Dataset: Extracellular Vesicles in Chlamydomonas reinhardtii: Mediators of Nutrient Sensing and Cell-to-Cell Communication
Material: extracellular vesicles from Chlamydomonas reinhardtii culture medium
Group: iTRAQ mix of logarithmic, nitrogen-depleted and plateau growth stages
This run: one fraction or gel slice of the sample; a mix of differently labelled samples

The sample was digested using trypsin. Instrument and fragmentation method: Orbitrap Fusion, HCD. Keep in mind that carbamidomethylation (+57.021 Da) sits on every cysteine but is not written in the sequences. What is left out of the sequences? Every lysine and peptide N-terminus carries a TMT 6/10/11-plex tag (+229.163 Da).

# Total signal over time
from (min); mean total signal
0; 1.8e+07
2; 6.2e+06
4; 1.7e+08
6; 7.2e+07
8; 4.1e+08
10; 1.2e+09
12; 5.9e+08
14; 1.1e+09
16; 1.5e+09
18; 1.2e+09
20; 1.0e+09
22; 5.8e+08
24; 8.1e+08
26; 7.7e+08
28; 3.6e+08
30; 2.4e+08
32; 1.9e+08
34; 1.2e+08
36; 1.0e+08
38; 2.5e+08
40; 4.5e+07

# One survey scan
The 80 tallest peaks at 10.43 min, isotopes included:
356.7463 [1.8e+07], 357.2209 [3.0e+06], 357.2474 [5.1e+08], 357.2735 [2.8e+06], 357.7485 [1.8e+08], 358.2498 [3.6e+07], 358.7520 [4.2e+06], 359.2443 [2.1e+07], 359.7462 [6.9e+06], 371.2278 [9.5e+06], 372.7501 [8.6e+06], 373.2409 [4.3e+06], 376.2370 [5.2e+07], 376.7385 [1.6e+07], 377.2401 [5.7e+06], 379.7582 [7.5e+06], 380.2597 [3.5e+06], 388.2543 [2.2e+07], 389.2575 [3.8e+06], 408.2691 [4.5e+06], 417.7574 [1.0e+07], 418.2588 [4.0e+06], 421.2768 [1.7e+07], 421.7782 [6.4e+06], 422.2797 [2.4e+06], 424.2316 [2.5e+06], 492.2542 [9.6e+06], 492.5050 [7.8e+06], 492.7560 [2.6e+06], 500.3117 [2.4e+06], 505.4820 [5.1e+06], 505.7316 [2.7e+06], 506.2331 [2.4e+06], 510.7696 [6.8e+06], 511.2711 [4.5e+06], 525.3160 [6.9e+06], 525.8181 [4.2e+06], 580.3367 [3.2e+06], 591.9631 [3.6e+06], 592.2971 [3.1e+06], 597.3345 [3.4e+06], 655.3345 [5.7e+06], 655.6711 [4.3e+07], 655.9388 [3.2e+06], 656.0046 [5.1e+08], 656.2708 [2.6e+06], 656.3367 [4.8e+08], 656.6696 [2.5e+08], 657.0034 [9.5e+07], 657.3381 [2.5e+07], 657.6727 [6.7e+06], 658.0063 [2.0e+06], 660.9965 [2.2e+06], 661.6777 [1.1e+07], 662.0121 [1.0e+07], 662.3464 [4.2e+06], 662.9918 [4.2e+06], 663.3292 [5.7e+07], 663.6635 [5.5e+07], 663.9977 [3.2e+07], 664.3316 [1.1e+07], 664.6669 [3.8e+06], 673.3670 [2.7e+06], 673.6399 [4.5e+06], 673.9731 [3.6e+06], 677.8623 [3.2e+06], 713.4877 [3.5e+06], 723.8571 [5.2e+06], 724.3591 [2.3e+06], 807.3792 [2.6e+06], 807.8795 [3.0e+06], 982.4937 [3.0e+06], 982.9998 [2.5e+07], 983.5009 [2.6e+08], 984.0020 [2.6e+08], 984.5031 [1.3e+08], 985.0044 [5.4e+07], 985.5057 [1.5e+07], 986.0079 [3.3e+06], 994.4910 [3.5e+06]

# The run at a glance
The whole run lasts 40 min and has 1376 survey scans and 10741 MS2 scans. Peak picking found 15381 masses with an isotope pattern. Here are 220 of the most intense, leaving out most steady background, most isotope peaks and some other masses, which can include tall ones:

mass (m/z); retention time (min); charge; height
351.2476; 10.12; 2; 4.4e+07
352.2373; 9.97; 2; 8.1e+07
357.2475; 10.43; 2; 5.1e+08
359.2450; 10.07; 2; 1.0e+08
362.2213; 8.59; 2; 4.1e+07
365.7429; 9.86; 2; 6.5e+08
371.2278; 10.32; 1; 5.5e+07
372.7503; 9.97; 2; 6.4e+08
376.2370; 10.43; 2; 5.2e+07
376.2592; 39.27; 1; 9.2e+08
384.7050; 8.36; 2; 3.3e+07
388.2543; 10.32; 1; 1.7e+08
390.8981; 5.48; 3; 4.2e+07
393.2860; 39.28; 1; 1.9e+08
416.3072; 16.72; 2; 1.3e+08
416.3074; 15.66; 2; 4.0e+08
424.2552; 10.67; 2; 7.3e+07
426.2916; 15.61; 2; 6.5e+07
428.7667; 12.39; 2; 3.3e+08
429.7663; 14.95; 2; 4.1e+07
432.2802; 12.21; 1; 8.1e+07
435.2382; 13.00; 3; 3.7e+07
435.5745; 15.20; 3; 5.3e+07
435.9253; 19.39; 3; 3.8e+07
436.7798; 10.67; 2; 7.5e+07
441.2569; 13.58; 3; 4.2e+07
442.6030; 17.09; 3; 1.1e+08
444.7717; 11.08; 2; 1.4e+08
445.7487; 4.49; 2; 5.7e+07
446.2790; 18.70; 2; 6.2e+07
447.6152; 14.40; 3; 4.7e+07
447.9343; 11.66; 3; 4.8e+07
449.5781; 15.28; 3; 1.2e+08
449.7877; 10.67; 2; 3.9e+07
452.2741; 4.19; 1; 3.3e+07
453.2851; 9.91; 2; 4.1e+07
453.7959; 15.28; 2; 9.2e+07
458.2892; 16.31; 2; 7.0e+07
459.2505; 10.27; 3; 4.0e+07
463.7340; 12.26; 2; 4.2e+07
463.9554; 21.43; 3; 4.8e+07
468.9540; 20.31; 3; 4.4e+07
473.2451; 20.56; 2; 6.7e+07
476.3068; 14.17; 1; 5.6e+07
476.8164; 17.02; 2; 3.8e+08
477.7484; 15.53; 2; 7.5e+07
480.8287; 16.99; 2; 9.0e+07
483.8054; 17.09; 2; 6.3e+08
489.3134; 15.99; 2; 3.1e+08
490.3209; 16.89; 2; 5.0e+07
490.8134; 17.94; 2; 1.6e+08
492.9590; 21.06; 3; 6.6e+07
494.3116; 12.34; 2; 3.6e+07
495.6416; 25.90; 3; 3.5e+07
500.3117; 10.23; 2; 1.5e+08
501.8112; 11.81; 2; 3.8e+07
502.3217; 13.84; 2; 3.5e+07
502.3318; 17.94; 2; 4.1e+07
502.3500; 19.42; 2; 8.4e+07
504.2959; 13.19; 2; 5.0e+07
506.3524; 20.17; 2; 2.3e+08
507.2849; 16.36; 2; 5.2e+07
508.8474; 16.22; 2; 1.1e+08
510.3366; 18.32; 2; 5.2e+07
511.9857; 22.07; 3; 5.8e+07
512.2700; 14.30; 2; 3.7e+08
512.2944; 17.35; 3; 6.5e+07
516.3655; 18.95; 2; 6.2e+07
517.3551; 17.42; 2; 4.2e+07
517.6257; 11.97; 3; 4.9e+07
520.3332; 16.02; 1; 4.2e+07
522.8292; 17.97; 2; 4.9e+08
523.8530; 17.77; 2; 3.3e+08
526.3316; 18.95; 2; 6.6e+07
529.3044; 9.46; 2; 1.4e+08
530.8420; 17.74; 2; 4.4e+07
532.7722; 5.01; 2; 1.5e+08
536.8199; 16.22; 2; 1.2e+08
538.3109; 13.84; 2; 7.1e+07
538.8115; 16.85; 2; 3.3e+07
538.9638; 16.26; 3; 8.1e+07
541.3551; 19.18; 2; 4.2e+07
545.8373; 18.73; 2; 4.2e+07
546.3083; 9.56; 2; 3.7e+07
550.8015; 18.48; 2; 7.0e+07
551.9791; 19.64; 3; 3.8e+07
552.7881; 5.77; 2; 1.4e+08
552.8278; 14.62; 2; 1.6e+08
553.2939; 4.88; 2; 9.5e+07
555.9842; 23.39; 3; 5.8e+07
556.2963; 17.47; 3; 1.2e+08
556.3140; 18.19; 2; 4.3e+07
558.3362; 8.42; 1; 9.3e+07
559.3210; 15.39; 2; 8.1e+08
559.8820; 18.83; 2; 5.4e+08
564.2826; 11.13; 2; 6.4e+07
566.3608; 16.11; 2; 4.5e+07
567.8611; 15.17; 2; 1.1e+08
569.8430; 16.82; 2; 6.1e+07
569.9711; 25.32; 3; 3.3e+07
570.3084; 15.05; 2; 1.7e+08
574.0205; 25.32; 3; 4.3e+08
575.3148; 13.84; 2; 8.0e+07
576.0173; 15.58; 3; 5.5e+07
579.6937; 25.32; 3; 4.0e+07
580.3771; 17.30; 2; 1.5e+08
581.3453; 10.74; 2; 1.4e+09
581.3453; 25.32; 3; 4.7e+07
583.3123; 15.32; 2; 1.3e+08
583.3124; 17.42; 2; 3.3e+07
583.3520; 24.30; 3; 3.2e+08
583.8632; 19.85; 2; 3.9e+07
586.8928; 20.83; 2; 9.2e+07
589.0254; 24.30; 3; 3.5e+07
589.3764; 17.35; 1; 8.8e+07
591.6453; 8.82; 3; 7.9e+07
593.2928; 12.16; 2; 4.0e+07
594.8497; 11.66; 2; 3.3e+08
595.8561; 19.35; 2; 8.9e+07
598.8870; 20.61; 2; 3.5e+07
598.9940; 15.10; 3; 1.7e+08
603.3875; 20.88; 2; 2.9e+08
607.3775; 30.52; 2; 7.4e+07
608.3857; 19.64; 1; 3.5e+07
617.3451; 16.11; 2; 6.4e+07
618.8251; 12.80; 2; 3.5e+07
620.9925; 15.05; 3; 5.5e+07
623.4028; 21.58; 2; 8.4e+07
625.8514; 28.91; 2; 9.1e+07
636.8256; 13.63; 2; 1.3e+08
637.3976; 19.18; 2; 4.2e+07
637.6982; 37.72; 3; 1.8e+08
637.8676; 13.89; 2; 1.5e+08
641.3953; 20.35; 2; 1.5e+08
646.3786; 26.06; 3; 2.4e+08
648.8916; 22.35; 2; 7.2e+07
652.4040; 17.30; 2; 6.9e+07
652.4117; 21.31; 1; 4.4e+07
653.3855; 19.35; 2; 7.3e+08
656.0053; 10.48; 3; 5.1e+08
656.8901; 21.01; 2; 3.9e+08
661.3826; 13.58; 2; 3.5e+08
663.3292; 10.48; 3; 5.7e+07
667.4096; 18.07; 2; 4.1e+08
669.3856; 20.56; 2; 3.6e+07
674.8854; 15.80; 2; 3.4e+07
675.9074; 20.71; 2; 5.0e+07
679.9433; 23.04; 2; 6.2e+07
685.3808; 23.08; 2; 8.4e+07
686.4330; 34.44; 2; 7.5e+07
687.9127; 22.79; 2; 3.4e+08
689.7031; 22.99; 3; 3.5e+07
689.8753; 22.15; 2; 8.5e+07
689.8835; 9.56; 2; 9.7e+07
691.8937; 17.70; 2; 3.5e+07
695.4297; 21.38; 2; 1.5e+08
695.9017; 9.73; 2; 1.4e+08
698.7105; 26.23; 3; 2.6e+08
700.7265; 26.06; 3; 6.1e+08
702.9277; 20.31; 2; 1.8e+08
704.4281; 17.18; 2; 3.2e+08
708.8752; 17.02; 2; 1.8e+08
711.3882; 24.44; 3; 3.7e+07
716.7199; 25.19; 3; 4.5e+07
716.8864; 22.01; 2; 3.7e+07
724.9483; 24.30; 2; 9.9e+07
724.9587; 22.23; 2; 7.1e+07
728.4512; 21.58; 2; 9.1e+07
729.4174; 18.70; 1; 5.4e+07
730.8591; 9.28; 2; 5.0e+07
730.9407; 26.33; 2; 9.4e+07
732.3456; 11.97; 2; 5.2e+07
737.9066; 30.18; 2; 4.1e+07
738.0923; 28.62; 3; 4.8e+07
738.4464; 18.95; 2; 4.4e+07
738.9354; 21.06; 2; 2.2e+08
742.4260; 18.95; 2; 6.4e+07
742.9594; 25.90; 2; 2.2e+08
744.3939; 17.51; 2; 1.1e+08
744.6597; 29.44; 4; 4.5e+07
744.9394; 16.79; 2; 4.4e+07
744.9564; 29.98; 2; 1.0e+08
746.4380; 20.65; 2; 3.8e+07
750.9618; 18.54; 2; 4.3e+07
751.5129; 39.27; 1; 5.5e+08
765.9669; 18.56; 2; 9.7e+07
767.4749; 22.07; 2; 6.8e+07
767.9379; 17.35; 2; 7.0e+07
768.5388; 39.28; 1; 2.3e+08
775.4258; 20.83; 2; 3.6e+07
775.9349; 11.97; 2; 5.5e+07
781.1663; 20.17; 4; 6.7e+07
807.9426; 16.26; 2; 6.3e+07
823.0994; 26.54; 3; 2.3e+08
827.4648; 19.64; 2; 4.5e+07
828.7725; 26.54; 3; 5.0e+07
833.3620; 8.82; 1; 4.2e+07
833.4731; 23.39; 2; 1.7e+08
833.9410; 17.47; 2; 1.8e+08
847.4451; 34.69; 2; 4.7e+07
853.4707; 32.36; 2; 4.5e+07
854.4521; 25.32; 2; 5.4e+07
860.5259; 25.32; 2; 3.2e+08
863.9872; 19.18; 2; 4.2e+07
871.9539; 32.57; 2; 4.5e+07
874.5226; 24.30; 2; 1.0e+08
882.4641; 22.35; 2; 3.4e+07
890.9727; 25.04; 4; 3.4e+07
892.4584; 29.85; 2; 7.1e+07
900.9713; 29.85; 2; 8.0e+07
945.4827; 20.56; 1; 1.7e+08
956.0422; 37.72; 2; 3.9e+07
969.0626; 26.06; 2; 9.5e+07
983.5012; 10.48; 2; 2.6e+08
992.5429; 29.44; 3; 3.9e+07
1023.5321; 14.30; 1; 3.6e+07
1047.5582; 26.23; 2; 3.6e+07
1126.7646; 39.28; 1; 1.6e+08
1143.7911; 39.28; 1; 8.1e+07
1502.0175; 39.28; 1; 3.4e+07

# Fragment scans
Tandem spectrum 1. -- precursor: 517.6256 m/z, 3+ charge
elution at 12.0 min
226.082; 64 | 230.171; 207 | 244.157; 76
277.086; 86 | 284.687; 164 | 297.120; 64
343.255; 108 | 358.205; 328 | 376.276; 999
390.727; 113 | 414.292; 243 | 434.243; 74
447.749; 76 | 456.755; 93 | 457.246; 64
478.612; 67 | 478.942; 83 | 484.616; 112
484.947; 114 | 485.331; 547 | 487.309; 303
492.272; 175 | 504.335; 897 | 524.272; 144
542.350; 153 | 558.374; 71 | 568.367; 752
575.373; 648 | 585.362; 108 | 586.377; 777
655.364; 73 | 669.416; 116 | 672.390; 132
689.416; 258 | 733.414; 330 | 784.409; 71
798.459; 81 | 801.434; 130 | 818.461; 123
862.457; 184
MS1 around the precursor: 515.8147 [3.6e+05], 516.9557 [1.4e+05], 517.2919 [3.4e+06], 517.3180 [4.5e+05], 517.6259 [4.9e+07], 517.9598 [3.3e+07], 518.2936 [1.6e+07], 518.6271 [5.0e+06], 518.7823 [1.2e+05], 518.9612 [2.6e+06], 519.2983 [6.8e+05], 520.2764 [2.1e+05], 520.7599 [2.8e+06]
Plausible peptides:
  IAATM[+15.9949]ENAQK [99%]
Peak labels: {"230.17": "tag ion", "244.16": "y2-NH3 2+", "277.09": "internal M[+15.9949]E", "343.26": "b1", "376.28": "y1", "414.29": "b2", "485.33": "b3", "487.31": "y2-NH3", "504.34": "y2", "568.37": "b4-H2O", "575.37": "y3", "586.38": "b4", "669.42": "b5-CH4SO", "672.39": "y4-NH3", "689.42": "y4", "733.41": "b5", "798.46": "b6-CH4SO", "801.43": "y5-NH3", "818.46": "y5", "862.46": "b6"}

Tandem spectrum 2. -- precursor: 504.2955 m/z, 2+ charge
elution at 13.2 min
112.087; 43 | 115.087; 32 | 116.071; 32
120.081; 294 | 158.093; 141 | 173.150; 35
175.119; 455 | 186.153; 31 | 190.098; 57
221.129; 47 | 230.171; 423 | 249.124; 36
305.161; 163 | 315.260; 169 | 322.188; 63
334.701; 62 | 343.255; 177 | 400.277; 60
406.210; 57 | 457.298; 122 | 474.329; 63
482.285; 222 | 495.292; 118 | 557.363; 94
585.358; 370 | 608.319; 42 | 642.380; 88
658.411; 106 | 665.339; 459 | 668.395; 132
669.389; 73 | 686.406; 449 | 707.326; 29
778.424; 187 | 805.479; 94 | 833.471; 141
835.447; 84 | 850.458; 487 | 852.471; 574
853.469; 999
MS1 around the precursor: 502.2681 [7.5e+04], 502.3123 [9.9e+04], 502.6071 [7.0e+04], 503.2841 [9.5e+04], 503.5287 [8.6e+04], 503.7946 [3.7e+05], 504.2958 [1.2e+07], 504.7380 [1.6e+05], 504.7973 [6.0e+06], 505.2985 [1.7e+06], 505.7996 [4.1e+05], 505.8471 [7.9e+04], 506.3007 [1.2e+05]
Plausible peptides:
  IGGQTFR [99%]
Peak labels: {"112.09": "immonium R-NH3", "120.08": "immonium F", "158.09": "y1-NH3", "175.12": "y1", "221.13": "internal TF-CO", "230.17": "tag ion", "249.12": "internal TF", "305.16": "y2-NH3", "315.26": "a1", "322.19": "y2", "343.26": "b1", "400.28": "b2", "406.21": "y3-NH3", "457.30": "b3", "495.29": "p-H2O 2+", "557.36": "a4", "585.36": "b4", "608.32": "y5", "658.41": "a5", "665.34": "y6", "668.40": "b5-H2O", "686.41": "b5", "805.48": "a6", "833.47": "b6"}

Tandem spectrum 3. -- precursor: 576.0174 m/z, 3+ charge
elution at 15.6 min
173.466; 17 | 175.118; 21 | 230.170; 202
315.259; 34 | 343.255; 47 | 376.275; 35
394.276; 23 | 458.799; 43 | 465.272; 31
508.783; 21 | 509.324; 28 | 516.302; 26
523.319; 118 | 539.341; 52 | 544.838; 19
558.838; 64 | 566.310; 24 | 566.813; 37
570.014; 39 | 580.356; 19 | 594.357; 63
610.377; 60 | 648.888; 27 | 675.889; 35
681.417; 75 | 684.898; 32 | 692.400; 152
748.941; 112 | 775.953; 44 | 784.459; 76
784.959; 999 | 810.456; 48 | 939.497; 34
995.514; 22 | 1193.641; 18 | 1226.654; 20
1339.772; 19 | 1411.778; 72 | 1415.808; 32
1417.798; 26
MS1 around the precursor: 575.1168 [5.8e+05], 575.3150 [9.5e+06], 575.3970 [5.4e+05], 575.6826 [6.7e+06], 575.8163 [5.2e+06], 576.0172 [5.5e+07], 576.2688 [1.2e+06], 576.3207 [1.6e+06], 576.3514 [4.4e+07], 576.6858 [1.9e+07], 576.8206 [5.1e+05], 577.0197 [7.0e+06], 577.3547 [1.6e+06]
Plausible peptides:
  ISKEEAAYK [99%]
Peak labels: {"230.17": "tag ion", "315.26": "a1", "343.26": "b1", "376.28": "y1", "394.28": "b3 2+", "458.80": "b4 2+", "523.32": "b5 2+", "539.34": "y2", "558.84": "b6 2+", "570.01": "p-H2O 3+", "594.36": "b7 2+", "610.38": "y3", "648.89": "y7 2+", "675.89": "b8 2+", "681.42": "y4", "692.40": "y8 2+", "810.46": "y5", "939.50": "y6"}

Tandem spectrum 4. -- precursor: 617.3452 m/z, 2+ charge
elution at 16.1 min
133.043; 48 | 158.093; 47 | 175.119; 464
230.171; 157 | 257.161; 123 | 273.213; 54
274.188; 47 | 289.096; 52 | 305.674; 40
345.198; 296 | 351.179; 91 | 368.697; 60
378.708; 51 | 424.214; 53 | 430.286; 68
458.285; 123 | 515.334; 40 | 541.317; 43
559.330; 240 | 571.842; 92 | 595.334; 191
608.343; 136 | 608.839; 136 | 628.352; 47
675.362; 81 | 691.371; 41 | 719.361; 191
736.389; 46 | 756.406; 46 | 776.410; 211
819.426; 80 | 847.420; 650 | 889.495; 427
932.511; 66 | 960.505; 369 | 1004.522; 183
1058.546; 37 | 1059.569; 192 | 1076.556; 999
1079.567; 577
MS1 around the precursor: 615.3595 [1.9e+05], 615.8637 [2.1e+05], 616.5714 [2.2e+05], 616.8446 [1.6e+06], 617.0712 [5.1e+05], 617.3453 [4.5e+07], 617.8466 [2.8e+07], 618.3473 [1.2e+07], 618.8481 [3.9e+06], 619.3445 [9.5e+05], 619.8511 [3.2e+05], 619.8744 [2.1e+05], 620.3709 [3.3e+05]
Plausible peptides:
  DITCQIVR [99%]
Peak labels: {"133.04": "immonium C(cam)", "158.09": "y1-NH3", "175.12": "y1", "230.17": "tag ion", "257.16": "y2-NH3", "274.19": "y2", "289.10": "internal CQ", "345.20": "b1", "430.29": "a2", "458.29": "b2", "515.33": "y4", "541.32": "b3-H2O", "559.33": "b3", "608.34": "p-H2O 2+", "608.84": "p-NH3 2+", "675.36": "y5", "691.37": "a4", "719.36": "b4", "776.41": "y6", "819.43": "a5", "847.42": "b5", "889.50": "y7", "932.51": "a6", "960.51": "b6", "1059.57": "b7"}

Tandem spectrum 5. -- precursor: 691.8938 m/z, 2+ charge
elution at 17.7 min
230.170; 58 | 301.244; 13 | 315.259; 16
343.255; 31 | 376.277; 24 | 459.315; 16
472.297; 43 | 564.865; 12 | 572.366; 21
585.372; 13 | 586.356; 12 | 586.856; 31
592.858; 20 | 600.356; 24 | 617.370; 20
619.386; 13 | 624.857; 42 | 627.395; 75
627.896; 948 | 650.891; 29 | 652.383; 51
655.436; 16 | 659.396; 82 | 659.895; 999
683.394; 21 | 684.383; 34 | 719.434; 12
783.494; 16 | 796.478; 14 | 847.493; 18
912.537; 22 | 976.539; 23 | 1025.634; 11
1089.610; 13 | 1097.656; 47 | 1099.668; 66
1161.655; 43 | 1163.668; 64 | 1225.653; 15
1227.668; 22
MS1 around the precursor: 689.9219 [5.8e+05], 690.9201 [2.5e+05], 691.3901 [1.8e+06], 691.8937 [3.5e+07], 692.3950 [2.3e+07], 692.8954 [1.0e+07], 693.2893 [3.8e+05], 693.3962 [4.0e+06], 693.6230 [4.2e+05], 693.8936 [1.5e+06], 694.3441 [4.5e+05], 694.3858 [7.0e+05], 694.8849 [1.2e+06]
Plausible peptides:
  LEQM[+15.9949]LM[+15.9949]K [90%]
Peak labels: {"230.17": "tag ion", "315.26": "a1", "343.26": "b1", "376.28": "y1", "459.32": "y2-CH4SO", "472.30": "b2", "572.37": "a3", "600.36": "b3", "659.90": "p-CH4SO 2+", "683.39": "b4-CH4SO", "719.43": "y4-CH4SO", "796.48": "b5-CH4SO", "847.49": "y5-CH4SO", "976.54": "y6-CH4SO"}

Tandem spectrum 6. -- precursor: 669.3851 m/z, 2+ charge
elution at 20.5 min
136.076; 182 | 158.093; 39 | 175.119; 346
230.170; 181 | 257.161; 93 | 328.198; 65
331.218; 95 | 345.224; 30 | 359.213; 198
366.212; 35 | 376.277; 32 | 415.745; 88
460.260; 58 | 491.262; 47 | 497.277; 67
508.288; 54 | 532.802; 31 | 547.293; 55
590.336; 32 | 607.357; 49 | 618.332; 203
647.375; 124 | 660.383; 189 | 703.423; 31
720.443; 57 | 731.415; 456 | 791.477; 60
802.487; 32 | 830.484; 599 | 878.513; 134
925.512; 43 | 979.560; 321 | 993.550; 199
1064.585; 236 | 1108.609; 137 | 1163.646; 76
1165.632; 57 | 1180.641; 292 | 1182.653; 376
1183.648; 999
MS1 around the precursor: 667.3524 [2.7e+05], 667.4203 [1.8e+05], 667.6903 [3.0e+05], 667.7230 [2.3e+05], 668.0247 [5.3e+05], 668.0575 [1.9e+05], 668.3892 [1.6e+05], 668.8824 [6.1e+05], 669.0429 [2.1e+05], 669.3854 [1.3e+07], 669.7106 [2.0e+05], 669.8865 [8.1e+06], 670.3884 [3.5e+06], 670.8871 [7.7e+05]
Plausible peptides:
  ETSALVYAVR [99%]
Peak labels: {"136.08": "immonium Y", "158.09": "y1-NH3", "175.12": "y1", "230.17": "tag ion", "257.16": "y2-NH3", "328.20": "y3-NH3", "331.22": "a1", "345.22": "y3", "359.21": "b1", "460.26": "b2", "491.26": "y4-NH3", "508.29": "y4", "547.29": "b3", "590.34": "y5-NH3", "607.36": "y5", "618.33": "b4", "660.38": "p-H2O 2+", "703.42": "y6-NH3", "720.44": "y6", "731.42": "b5", "791.48": "y7", "802.49": "a6", "830.48": "b6", "878.51": "y8", "979.56": "y9", "993.55": "b7", "1064.59": "b8", "1163.65": "b9"}

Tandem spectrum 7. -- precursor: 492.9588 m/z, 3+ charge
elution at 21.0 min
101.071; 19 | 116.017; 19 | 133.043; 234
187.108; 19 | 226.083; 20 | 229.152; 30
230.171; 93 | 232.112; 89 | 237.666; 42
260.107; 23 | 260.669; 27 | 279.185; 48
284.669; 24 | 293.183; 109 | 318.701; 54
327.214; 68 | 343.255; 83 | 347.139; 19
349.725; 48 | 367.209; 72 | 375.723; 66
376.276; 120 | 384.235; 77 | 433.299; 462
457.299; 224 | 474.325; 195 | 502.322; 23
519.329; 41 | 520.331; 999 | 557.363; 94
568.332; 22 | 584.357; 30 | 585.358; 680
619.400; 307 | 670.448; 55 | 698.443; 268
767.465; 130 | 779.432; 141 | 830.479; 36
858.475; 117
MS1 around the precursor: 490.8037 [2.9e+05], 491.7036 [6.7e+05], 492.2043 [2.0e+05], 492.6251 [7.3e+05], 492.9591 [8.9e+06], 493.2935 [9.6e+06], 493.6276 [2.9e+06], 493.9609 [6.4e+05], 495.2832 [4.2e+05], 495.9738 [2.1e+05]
Plausible peptides:
  LNQLCVSGK [99%]
Peak labels: {"101.07": "immonium Q", "133.04": "immonium C(cam)", "187.11": "internal VS", "230.17": "tag ion", "232.11": "internal CV-CO", "260.11": "internal CV", "260.67": "y3 2+", "343.26": "b1", "347.14": "internal CVS", "376.28": "y1", "433.30": "y2", "457.30": "b2", "502.32": "y3-H2O", "520.33": "y3", "557.36": "a3", "568.33": "b3-NH3", "585.36": "b3", "619.40": "y4", "670.45": "a4", "698.44": "b4", "779.43": "y5", "830.48": "a5", "858.48": "b5"}

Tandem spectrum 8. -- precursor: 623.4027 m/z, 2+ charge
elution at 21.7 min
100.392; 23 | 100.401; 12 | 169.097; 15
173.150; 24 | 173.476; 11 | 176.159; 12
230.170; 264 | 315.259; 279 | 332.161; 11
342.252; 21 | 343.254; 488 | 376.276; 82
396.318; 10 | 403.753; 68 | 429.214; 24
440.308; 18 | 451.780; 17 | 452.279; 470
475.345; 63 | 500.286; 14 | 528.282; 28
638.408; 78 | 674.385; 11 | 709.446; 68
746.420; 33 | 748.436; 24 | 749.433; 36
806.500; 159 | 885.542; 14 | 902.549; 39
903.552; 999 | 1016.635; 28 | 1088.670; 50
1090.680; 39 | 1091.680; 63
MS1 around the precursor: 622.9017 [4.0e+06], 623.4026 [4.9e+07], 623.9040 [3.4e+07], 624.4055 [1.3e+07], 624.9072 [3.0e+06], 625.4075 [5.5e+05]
Plausible peptides:
  IPPAYVK [99%]
Peak labels: {"169.10": "internal PA", "230.17": "tag ion", "315.26": "a1", "332.16": "internal PAY", "343.25": "b1", "376.28": "y1", "403.75": "y5 2+", "429.21": "internal PPAY", "440.31": "b2", "452.28": "y6 2+", "475.35": "y2", "528.28": "internal PPAYV", "638.41": "y3", "709.45": "y4", "806.50": "y5", "903.55": "y6"}

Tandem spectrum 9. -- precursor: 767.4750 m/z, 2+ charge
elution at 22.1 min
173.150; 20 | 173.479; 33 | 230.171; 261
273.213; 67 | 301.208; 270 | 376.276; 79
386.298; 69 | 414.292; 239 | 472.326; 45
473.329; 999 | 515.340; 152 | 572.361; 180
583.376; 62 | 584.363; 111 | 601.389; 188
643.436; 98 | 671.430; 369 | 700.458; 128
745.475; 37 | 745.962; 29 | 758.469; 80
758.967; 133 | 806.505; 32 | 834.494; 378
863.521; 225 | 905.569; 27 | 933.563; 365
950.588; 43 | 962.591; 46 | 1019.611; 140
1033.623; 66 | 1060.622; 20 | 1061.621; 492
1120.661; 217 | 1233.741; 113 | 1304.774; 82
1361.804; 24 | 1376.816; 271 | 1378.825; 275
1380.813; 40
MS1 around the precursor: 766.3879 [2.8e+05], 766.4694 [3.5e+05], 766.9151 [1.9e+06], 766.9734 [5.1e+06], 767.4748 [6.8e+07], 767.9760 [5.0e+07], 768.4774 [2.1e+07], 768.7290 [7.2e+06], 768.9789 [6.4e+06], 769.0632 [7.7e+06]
Plausible peptides:
  AITGVYVQPK [99%]
Peak labels: {"230.17": "tag ion", "273.21": "a1", "301.21": "b1", "376.28": "y1", "386.30": "a2", "414.29": "b2", "473.33": "y2", "515.34": "b3", "572.36": "b4", "583.38": "y3-H2O", "584.36": "y3-NH3", "601.39": "y3", "643.44": "a5", "671.43": "b5", "700.46": "y4", "758.47": "p-H2O 2+", "758.97": "p-NH3 2+", "834.49": "b6", "863.52": "y5", "905.57": "a7", "933.56": "b7", "962.59": "y6", "1019.61": "y7", "1033.62": "a8", "1061.62": "b8", "1120.66": "y8", "1233.74": "y9"}

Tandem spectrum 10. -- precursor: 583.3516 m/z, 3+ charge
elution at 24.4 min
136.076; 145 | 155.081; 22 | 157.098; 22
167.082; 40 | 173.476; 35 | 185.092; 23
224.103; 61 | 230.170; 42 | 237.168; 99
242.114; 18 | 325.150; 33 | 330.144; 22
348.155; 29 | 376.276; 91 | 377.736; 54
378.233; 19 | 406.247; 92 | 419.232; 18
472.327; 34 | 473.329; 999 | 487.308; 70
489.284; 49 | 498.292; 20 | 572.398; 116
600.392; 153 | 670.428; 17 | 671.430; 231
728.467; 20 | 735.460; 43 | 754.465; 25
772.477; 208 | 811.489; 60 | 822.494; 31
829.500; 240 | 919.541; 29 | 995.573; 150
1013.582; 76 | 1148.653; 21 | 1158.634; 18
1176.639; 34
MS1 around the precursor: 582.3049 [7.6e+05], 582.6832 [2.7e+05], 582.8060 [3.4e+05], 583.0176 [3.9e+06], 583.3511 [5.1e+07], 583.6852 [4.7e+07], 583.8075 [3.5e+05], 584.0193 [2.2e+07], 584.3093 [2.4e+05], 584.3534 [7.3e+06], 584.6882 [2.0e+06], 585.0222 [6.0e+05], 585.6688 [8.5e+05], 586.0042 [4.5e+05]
Plausible peptides:
  VSALATGPSYVPK [99%]
Peak labels: {"136.08": "immonium Y", "155.08": "internal GP", "157.10": "internal PS-CO", "167.08": "internal PS-H2O", "185.09": "internal PS", "224.10": "internal GPS-H2O", "230.17": "tag ion", "237.17": "y2 2+", "242.11": "internal GPS", "330.14": "internal PSY-H2O", "348.16": "internal PSY", "376.28": "y1", "473.33": "y2", "487.31": "b3", "572.40": "y3", "600.39": "b4", "671.43": "b5", "735.46": "y4", "754.47": "b6-H2O", "772.48": "b6", "811.49": "b7-H2O", "822.49": "y5", "829.50": "b7", "919.54": "y6", "995.57": "b9-H2O", "1013.58": "b9", "1148.65": "y9", "1158.63": "b10-H2O", "1176.64": "b10"}

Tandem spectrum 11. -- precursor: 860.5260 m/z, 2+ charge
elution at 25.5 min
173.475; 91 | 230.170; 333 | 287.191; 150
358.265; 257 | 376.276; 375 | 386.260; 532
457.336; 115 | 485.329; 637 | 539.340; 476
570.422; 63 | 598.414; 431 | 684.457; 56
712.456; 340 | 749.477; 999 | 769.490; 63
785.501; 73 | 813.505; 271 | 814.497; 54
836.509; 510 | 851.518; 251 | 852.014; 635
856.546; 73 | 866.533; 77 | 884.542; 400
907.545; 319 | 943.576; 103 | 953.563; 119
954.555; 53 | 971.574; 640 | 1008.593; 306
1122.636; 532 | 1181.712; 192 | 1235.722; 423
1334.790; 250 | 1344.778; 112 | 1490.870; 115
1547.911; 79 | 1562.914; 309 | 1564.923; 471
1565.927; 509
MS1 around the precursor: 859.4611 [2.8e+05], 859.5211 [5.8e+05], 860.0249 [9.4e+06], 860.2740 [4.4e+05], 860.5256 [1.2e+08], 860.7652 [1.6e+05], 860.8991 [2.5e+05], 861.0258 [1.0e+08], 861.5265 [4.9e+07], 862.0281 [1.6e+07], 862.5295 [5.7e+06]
Plausible peptides:
  GVVLNTASPIYK [99%]
Peak labels: {"230.17": "tag ion", "287.19": "b1", "358.27": "a2", "376.28": "y1", "386.26": "b2", "457.34": "a3", "485.33": "b3", "539.34": "y2", "570.42": "a4", "598.41": "b4", "684.46": "a5", "712.46": "b5", "749.48": "y4", "813.51": "b6", "836.51": "y5", "851.52": "p-H2O 2+", "852.01": "p-NH3 2+", "856.55": "a7", "866.53": "b7-H2O", "884.54": "b7", "907.55": "y6", "943.58": "a8", "953.56": "b8-H2O", "954.56": "b8-NH3", "971.57": "b8", "1008.59": "y7", "1122.64": "y8", "1181.71": "b10", "1235.72": "y9", "1334.79": "y10", "1344.78": "b11"}

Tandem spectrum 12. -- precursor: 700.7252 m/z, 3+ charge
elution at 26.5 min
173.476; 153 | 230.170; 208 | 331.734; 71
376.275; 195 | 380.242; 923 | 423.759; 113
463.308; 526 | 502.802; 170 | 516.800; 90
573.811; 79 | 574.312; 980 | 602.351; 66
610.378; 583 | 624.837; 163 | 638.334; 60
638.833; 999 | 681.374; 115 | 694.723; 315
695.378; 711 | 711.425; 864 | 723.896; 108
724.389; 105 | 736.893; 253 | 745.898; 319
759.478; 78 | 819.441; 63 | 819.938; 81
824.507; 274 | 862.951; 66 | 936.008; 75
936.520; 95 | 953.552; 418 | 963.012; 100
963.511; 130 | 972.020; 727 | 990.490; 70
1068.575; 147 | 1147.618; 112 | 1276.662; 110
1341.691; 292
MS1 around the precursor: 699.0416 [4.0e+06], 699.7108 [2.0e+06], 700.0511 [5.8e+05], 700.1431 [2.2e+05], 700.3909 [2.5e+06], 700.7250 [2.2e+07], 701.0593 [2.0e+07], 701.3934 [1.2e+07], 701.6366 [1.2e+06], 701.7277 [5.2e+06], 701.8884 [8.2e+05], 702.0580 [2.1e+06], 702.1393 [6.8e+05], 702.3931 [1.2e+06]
Plausible peptides:
  KGDSWDELTFSK [99%]
Peak labels: {"230.17": "tag ion", "376.28": "y1", "380.24": "b3 2+", "423.76": "b4 2+", "463.31": "y2", "516.80": "b5 2+", "574.31": "b6 2+", "610.38": "y3", "638.83": "b7 2+", "694.72": "p-H2O 3+", "695.38": "b8 2+", "711.43": "y4", "736.89": "b9-H2O 2+", "745.90": "b9 2+", "759.48": "b3", "819.44": "b10 2+", "819.94": "b10 2+ iso1", "824.51": "y5", "862.95": "b11 2+", "936.52": "y6-NH3", "953.55": "y6", "1068.58": "y7", "1147.62": "b6", "1276.66": "b7", "1341.69": "y9"}

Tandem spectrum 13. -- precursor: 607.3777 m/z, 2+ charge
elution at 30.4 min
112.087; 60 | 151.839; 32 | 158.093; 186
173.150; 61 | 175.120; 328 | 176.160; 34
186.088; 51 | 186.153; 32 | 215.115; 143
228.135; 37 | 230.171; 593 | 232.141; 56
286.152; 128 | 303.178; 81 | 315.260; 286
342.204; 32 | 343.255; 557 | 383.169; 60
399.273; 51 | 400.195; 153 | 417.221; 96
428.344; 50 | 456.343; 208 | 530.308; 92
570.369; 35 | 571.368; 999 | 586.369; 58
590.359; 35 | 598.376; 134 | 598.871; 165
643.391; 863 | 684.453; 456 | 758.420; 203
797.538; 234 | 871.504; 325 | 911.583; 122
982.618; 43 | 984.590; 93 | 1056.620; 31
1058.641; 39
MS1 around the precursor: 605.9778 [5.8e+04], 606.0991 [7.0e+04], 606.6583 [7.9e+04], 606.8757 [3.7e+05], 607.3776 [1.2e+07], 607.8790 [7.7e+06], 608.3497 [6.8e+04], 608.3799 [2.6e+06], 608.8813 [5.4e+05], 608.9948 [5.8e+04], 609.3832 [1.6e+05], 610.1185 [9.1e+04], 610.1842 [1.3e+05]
Plausible peptides:
  LIDLINAGR [99%]
Peak labels: {"112.09": "immonium R-NH3", "158.09": "y1-NH3", "175.12": "y1", "186.09": "internal NA", "215.12": "y2-NH3", "228.14": "internal IN", "230.17": "tag ion", "232.14": "y2", "286.15": "y3-NH3", "303.18": "y3", "315.26": "a1", "342.20": "internal IDL", "343.26": "b1", "400.20": "y4-NH3", "417.22": "y4", "428.34": "a2", "456.34": "b2", "530.31": "y5", "571.37": "b3", "598.38": "p-H2O 2+", "598.87": "p-NH3 2+", "643.39": "y6", "684.45": "b4", "758.42": "y7", "797.54": "b5", "871.50": "y8", "911.58": "b6", "982.62": "b7"}

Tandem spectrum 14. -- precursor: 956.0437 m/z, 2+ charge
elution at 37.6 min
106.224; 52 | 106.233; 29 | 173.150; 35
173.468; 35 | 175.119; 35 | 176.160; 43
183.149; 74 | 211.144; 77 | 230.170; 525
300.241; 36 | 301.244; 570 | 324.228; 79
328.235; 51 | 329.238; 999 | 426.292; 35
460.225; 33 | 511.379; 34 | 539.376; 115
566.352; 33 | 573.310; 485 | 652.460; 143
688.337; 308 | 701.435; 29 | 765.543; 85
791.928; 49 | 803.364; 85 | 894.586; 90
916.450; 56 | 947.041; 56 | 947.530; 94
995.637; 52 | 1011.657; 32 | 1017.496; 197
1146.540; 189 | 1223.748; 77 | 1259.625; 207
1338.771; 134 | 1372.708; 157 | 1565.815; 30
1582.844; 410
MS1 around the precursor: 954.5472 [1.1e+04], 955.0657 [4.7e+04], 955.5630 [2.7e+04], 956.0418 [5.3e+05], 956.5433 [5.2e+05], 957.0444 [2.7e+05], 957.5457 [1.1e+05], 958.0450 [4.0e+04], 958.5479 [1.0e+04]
Plausible peptides:
  VPILLETIDDLGNNR [99%]
Peak labels: {"175.12": "y1", "183.15": "internal PI-CO", "211.14": "internal PI", "230.17": "tag ion", "301.24": "a1", "324.23": "internal PIL", "329.24": "b1", "426.29": "b2", "460.23": "y4", "511.38": "a3", "539.38": "b3", "566.35": "internal PILLE", "573.31": "y5", "652.46": "b4", "688.34": "y6", "765.54": "b5", "791.93": "y14 2+", "803.36": "y7", "894.59": "b6", "916.45": "y8", "947.04": "p-H2O 2+", "947.53": "p-NH3 2+", "995.64": "b7", "1017.50": "y9", "1146.54": "y10", "1223.75": "b9", "1259.63": "y11", "1338.77": "b10", "1372.71": "y12", "1565.82": "y14-NH3", "1582.84": "y14"}

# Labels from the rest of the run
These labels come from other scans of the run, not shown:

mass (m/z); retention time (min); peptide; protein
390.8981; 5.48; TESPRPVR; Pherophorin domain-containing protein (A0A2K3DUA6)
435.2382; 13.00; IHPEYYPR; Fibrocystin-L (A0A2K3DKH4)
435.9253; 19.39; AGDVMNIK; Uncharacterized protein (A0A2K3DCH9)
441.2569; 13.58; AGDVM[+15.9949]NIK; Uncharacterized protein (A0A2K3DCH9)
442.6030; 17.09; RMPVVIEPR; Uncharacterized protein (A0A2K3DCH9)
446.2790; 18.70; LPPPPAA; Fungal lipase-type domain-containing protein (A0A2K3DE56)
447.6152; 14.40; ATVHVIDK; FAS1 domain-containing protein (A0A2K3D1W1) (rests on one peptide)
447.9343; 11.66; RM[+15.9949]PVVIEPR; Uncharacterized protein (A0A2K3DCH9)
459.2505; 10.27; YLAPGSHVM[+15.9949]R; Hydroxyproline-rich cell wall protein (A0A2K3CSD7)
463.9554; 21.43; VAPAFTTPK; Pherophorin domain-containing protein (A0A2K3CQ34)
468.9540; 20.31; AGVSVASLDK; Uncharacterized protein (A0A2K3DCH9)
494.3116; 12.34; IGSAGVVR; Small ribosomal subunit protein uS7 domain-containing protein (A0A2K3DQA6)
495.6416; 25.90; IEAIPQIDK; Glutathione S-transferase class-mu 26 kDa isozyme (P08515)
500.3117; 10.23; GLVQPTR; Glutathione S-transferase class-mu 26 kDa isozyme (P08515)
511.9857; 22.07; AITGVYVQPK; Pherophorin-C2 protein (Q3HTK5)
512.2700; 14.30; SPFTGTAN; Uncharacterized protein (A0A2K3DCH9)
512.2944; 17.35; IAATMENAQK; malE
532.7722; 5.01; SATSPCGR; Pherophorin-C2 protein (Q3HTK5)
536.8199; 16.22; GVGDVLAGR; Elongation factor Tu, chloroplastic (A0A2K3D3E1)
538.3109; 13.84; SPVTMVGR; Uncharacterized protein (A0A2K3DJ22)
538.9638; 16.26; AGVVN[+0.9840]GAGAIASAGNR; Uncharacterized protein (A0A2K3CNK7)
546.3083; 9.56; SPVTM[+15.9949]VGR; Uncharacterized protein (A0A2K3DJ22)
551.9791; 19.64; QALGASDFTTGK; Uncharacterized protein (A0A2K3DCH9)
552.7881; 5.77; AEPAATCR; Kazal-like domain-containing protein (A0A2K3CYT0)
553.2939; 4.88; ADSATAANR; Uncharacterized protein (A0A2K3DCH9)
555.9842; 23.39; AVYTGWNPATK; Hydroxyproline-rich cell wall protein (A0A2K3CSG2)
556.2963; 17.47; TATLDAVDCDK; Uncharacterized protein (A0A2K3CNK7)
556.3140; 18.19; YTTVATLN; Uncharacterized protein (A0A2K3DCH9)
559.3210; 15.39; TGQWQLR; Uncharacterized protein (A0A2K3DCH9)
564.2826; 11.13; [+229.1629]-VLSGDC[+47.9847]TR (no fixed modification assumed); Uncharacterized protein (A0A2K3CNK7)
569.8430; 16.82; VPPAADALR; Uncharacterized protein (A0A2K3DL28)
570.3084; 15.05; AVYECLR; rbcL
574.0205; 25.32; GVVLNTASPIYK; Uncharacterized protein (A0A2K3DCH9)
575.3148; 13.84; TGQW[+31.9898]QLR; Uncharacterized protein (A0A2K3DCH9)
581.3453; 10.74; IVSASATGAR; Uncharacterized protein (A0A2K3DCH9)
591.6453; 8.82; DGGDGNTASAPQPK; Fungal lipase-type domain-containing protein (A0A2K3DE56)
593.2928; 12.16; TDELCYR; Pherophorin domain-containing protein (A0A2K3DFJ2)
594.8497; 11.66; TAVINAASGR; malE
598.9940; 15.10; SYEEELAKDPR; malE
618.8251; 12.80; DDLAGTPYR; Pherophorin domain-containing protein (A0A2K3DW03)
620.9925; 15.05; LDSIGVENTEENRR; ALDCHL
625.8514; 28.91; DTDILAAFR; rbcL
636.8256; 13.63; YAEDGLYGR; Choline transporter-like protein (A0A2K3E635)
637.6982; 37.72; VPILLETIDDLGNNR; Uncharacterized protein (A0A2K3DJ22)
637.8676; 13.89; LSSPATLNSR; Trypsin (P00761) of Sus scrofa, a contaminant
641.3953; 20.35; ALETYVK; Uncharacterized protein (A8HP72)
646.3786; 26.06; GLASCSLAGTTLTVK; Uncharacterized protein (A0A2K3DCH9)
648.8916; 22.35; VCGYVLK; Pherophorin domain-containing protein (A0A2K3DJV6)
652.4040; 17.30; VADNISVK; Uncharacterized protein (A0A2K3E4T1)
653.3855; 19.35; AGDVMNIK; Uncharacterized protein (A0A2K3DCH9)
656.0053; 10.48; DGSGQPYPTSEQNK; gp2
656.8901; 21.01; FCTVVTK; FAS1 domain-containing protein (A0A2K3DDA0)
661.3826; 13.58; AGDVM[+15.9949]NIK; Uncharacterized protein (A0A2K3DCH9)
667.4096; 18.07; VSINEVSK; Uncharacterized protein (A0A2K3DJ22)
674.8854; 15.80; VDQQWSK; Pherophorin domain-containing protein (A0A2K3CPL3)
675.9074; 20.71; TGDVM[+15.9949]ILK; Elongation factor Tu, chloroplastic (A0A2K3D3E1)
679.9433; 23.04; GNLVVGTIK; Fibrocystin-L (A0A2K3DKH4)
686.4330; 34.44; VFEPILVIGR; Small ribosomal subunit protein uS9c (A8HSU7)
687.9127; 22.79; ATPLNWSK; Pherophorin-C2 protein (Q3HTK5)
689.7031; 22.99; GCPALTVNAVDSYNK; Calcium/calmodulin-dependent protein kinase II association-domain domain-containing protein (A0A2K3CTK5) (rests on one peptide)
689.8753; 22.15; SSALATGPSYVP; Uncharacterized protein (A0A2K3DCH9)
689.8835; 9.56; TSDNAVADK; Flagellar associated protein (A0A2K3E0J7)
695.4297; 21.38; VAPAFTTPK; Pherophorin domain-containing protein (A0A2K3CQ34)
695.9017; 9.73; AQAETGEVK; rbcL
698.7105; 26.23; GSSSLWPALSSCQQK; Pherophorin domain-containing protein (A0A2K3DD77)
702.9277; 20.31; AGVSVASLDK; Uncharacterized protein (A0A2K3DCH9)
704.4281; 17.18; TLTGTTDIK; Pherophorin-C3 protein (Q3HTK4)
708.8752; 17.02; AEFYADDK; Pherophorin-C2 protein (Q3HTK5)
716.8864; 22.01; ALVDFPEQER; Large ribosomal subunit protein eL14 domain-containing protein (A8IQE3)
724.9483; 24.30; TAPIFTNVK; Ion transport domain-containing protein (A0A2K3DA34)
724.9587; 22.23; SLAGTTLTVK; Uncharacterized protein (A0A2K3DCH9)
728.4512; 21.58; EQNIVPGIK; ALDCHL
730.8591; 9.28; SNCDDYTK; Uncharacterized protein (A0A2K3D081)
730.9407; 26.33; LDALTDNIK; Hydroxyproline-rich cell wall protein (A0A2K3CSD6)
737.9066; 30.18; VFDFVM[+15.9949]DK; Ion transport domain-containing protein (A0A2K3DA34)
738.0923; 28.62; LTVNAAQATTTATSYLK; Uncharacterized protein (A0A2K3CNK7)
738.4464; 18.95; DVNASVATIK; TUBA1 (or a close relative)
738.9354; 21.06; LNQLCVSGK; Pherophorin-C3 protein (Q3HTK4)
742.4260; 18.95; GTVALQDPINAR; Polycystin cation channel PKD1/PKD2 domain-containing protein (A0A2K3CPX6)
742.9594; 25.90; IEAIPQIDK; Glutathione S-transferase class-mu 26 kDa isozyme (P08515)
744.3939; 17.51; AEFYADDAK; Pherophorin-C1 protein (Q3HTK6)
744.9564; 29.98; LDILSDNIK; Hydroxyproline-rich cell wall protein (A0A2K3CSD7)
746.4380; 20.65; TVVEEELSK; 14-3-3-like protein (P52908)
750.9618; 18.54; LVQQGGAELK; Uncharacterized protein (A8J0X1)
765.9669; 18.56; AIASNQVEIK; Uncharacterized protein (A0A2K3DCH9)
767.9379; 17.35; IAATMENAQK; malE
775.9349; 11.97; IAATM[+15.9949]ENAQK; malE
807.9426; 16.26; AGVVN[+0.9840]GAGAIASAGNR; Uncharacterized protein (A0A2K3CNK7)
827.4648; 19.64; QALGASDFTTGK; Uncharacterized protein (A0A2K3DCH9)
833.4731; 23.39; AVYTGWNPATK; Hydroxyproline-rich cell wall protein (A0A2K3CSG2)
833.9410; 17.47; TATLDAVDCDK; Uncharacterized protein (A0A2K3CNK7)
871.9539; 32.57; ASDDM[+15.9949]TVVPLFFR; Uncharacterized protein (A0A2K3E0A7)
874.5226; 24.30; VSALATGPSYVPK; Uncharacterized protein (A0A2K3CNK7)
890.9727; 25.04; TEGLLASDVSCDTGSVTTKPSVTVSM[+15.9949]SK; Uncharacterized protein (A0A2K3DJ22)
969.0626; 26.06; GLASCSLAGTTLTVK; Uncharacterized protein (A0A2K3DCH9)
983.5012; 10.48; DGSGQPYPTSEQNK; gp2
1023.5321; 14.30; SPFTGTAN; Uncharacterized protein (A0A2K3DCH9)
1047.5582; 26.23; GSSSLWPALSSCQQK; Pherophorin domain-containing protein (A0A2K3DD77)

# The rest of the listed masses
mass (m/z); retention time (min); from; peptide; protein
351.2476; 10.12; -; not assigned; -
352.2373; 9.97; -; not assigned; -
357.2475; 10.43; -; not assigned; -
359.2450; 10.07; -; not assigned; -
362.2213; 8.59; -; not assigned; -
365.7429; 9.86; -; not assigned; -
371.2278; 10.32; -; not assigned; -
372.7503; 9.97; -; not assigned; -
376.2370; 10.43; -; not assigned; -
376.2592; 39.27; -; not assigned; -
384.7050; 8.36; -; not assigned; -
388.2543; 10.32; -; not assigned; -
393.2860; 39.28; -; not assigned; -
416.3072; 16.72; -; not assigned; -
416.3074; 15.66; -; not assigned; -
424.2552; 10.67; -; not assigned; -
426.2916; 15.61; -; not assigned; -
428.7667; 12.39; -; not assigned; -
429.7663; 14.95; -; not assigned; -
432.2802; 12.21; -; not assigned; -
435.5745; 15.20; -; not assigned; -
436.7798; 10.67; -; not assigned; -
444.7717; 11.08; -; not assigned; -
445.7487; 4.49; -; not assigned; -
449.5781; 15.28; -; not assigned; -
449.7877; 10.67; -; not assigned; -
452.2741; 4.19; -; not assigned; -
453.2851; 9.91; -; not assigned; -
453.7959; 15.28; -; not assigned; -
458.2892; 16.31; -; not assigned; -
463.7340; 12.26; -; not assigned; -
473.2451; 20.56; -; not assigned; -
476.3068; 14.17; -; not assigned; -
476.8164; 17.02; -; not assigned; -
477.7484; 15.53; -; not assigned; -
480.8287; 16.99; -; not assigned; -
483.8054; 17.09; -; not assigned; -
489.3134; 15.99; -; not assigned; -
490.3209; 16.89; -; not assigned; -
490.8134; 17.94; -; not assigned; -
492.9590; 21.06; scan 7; LNQLCVSGK; Pherophorin-C3 protein (Q3HTK4)
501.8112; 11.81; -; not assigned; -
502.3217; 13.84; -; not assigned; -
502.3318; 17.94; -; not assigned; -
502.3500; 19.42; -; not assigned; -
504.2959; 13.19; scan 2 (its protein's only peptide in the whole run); IGGQTFR; Uncharacterized protein (A8JA61) (rests on one peptide)
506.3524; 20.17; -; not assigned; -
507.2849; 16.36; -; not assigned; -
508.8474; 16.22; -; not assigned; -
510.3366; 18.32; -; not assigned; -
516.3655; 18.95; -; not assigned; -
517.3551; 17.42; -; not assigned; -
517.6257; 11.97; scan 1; IAATM[+15.9949]ENAQK; malE
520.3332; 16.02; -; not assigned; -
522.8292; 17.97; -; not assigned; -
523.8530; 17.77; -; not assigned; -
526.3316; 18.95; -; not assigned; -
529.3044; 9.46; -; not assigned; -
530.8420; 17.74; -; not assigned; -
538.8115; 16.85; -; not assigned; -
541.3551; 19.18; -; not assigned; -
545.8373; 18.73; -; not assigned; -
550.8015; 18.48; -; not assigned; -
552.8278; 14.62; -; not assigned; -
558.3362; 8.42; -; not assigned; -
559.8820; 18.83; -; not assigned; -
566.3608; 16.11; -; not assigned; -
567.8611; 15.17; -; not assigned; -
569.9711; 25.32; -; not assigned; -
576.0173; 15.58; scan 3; ISKEEAAYK; 40S ribosomal protein S4 (A8IMP6)
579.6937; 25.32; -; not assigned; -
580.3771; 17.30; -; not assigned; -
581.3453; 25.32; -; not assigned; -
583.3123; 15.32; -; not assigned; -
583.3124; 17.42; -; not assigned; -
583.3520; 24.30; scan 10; VSALATGPSYVPK; Uncharacterized protein (A0A2K3CNK7)
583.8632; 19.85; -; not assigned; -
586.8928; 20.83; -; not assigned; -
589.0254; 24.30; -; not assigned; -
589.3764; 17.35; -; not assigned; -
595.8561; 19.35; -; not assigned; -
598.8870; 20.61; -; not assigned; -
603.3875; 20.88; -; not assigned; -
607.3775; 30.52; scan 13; LIDLINAGR; Polycystin cation channel PKD1/PKD2 domain-containing protein (A0A2K3CPX6)
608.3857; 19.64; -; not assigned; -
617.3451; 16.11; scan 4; DITCQIVR; Large ribosomal subunit protein uL18 C-terminal eukaryotes domain-containing protein (A8HP55)
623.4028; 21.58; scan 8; IPPAYVK; rbcL
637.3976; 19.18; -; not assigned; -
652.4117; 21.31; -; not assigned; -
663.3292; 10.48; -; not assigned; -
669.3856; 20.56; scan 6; ETSALVYAVR; Flagellar associated protein (A0A2K3CXH6)
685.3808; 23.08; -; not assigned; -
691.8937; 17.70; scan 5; LEQM[+15.9949]LM[+15.9949]K; Ion transport domain-containing protein (A0A2K3DA34)
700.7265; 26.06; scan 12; KGDSWDELTFSK; Pherophorin domain-containing protein (A0A2K3DD77)
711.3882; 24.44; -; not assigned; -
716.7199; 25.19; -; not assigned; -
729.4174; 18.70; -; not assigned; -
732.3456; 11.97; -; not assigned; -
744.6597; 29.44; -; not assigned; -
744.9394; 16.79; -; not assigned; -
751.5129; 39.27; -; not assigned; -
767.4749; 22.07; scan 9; AITGVYVQPK; Pherophorin-C2 protein (Q3HTK5)
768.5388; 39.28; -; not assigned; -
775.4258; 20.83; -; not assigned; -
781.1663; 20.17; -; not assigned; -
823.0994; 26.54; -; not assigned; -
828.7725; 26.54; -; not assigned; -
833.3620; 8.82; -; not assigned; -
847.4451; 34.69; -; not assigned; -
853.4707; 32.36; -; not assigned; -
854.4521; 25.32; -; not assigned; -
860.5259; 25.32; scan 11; GVVLNTASPIYK; Uncharacterized protein (A0A2K3DCH9)
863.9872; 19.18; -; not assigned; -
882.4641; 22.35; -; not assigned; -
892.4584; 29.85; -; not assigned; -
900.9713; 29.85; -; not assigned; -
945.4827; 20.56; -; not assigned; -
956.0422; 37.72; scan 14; VPILLETIDDLGNNR; Uncharacterized protein (A0A2K3DJ22)
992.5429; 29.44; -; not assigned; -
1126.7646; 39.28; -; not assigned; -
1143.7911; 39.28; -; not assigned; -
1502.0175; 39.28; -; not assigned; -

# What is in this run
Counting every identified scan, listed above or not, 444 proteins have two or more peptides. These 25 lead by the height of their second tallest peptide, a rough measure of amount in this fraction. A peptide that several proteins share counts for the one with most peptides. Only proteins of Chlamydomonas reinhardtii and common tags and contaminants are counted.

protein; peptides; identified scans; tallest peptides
Uncharacterized protein (CHLRE_09g392867v5, A0A2K3DCH9); 85; 162; 1.4e+09 8.1e+08 7.3e+08
Pherophorin-C3 protein (CHLRE_06g278162v5, Q3HTK4); 5; 12; 3.2e+08 2.2e+08 2.5e+07
Uncharacterized protein (CHLRE_18g750047v5, A0A2K3CNK7); 31; 53; 3.2e+08 1.8e+08 8.1e+07
Uncharacterized protein (CHLRE_07g321400v5, A0A2K3DJ22); 12; 21; 4.1e+08 1.8e+08 7.1e+07
Pherophorin-C2 protein (Q3HTK5); 9; 17; 3.4e+08 1.8e+08 1.5e+08
Maltose/maltodextrin-binding periplasmic protein (malE, P0AEX9, Escherichia coli); 13; 28; 3.3e+08 1.7e+08 7.4e+07
Glutathione S-transferase class-mu 26 kDa isozyme (P08515, Schistosoma japonicum); 5; 7; 2.2e+08 1.5e+08 4.1e+06
Ribulose bisphosphate carboxylase large chain (rbcL, P00877); 11; 27; 1.7e+08 1.4e+08 9.1e+07
Polycystin cation channel PKD1/PKD2 domain-containing protein (CHLRE_17g715300v5, A0A2K3CPX6); 10; 17; 7.4e+07 6.4e+07 7.8e+06
Fungal lipase-type domain-containing protein (CHLRE_09g390615v5, A0A2K3DE56); 12; 21; 7.9e+07 6.2e+07 2.0e+07
Fructose-bisphosphate aldolase 1, chloroplastic (ALDCHL, Q42690); 9; 13; 9.1e+07 5.5e+07 1.9e+07
Elongation factor Tu, chloroplastic (CHLRE_12g498600v5, A0A2K3D3E1); 12; 15; 1.2e+08 5.0e+07 2.8e+07
Ion transport domain-containing protein (CHLRE_10g434600v5, A0A2K3DA34); 18; 39; 9.9e+07 4.1e+07 3.5e+07
Hydroxyproline-rich cell wall protein (CHLRE_16g693600v5, A0A2K3CSD7); 4; 8; 1.0e+08 4.0e+07 3.5e+06
Fibrocystin-L (CHLRE_07g340450v5, A0A2K3DKH4); 15; 30; 6.2e+07 3.7e+07 2.4e+07
Pherophorin domain-containing protein (CHLRE_09g396100v5, A0A2K3DD77); 6; 39; 6.1e+08 3.6e+07 2.4e+07
Pherophorin domain-containing protein (CHLRE_11g468800v5, A0A2K3D874); 3; 5; 2.9e+07 2.8e+07 4.0e+05
Uncharacterized protein (CHLRE_14g616700v5, A0A2K3CXM6); 8; 12; 2.8e+07 2.7e+07 1.2e+07
Fungal lipase-type domain-containing protein (CHLRE_09g399400v5, A0A2K3DCY5); 4; 9; 3.0e+07 2.4e+07 1.1e+07
Pherophorin domain-containing protein (CHLRE_07g330750v5, A0A2K3DJV6); 4; 6; 7.2e+07 2.2e+07 2.2e+05
FAS1 domain-containing protein (CHLRE_09g394200v5, A0A2K3DDA0); 18; 25; 3.9e+08 2.1e+07 1.6e+07
Adenosylhomocysteinase (CHLRE_03g204250v5, A8IXE0); 4; 8; 2.2e+07 2.0e+07 9.9e+06
NAD(P)H dehydrogenase (quinone) (CHLRE_10g456100v5, Q19VH5); 4; 7; 2.2e+07 1.9e+07 1.1e+06
cGMP-dependent protein kinase (CPKG1, Q695H0); 6; 8; 1.9e+07 1.8e+07 3.6e+06
Small ribosomal subunit protein uS9c (CHLRE_13g573351v5, A8HSU7); 2; 5; 7.5e+07 1.8e+07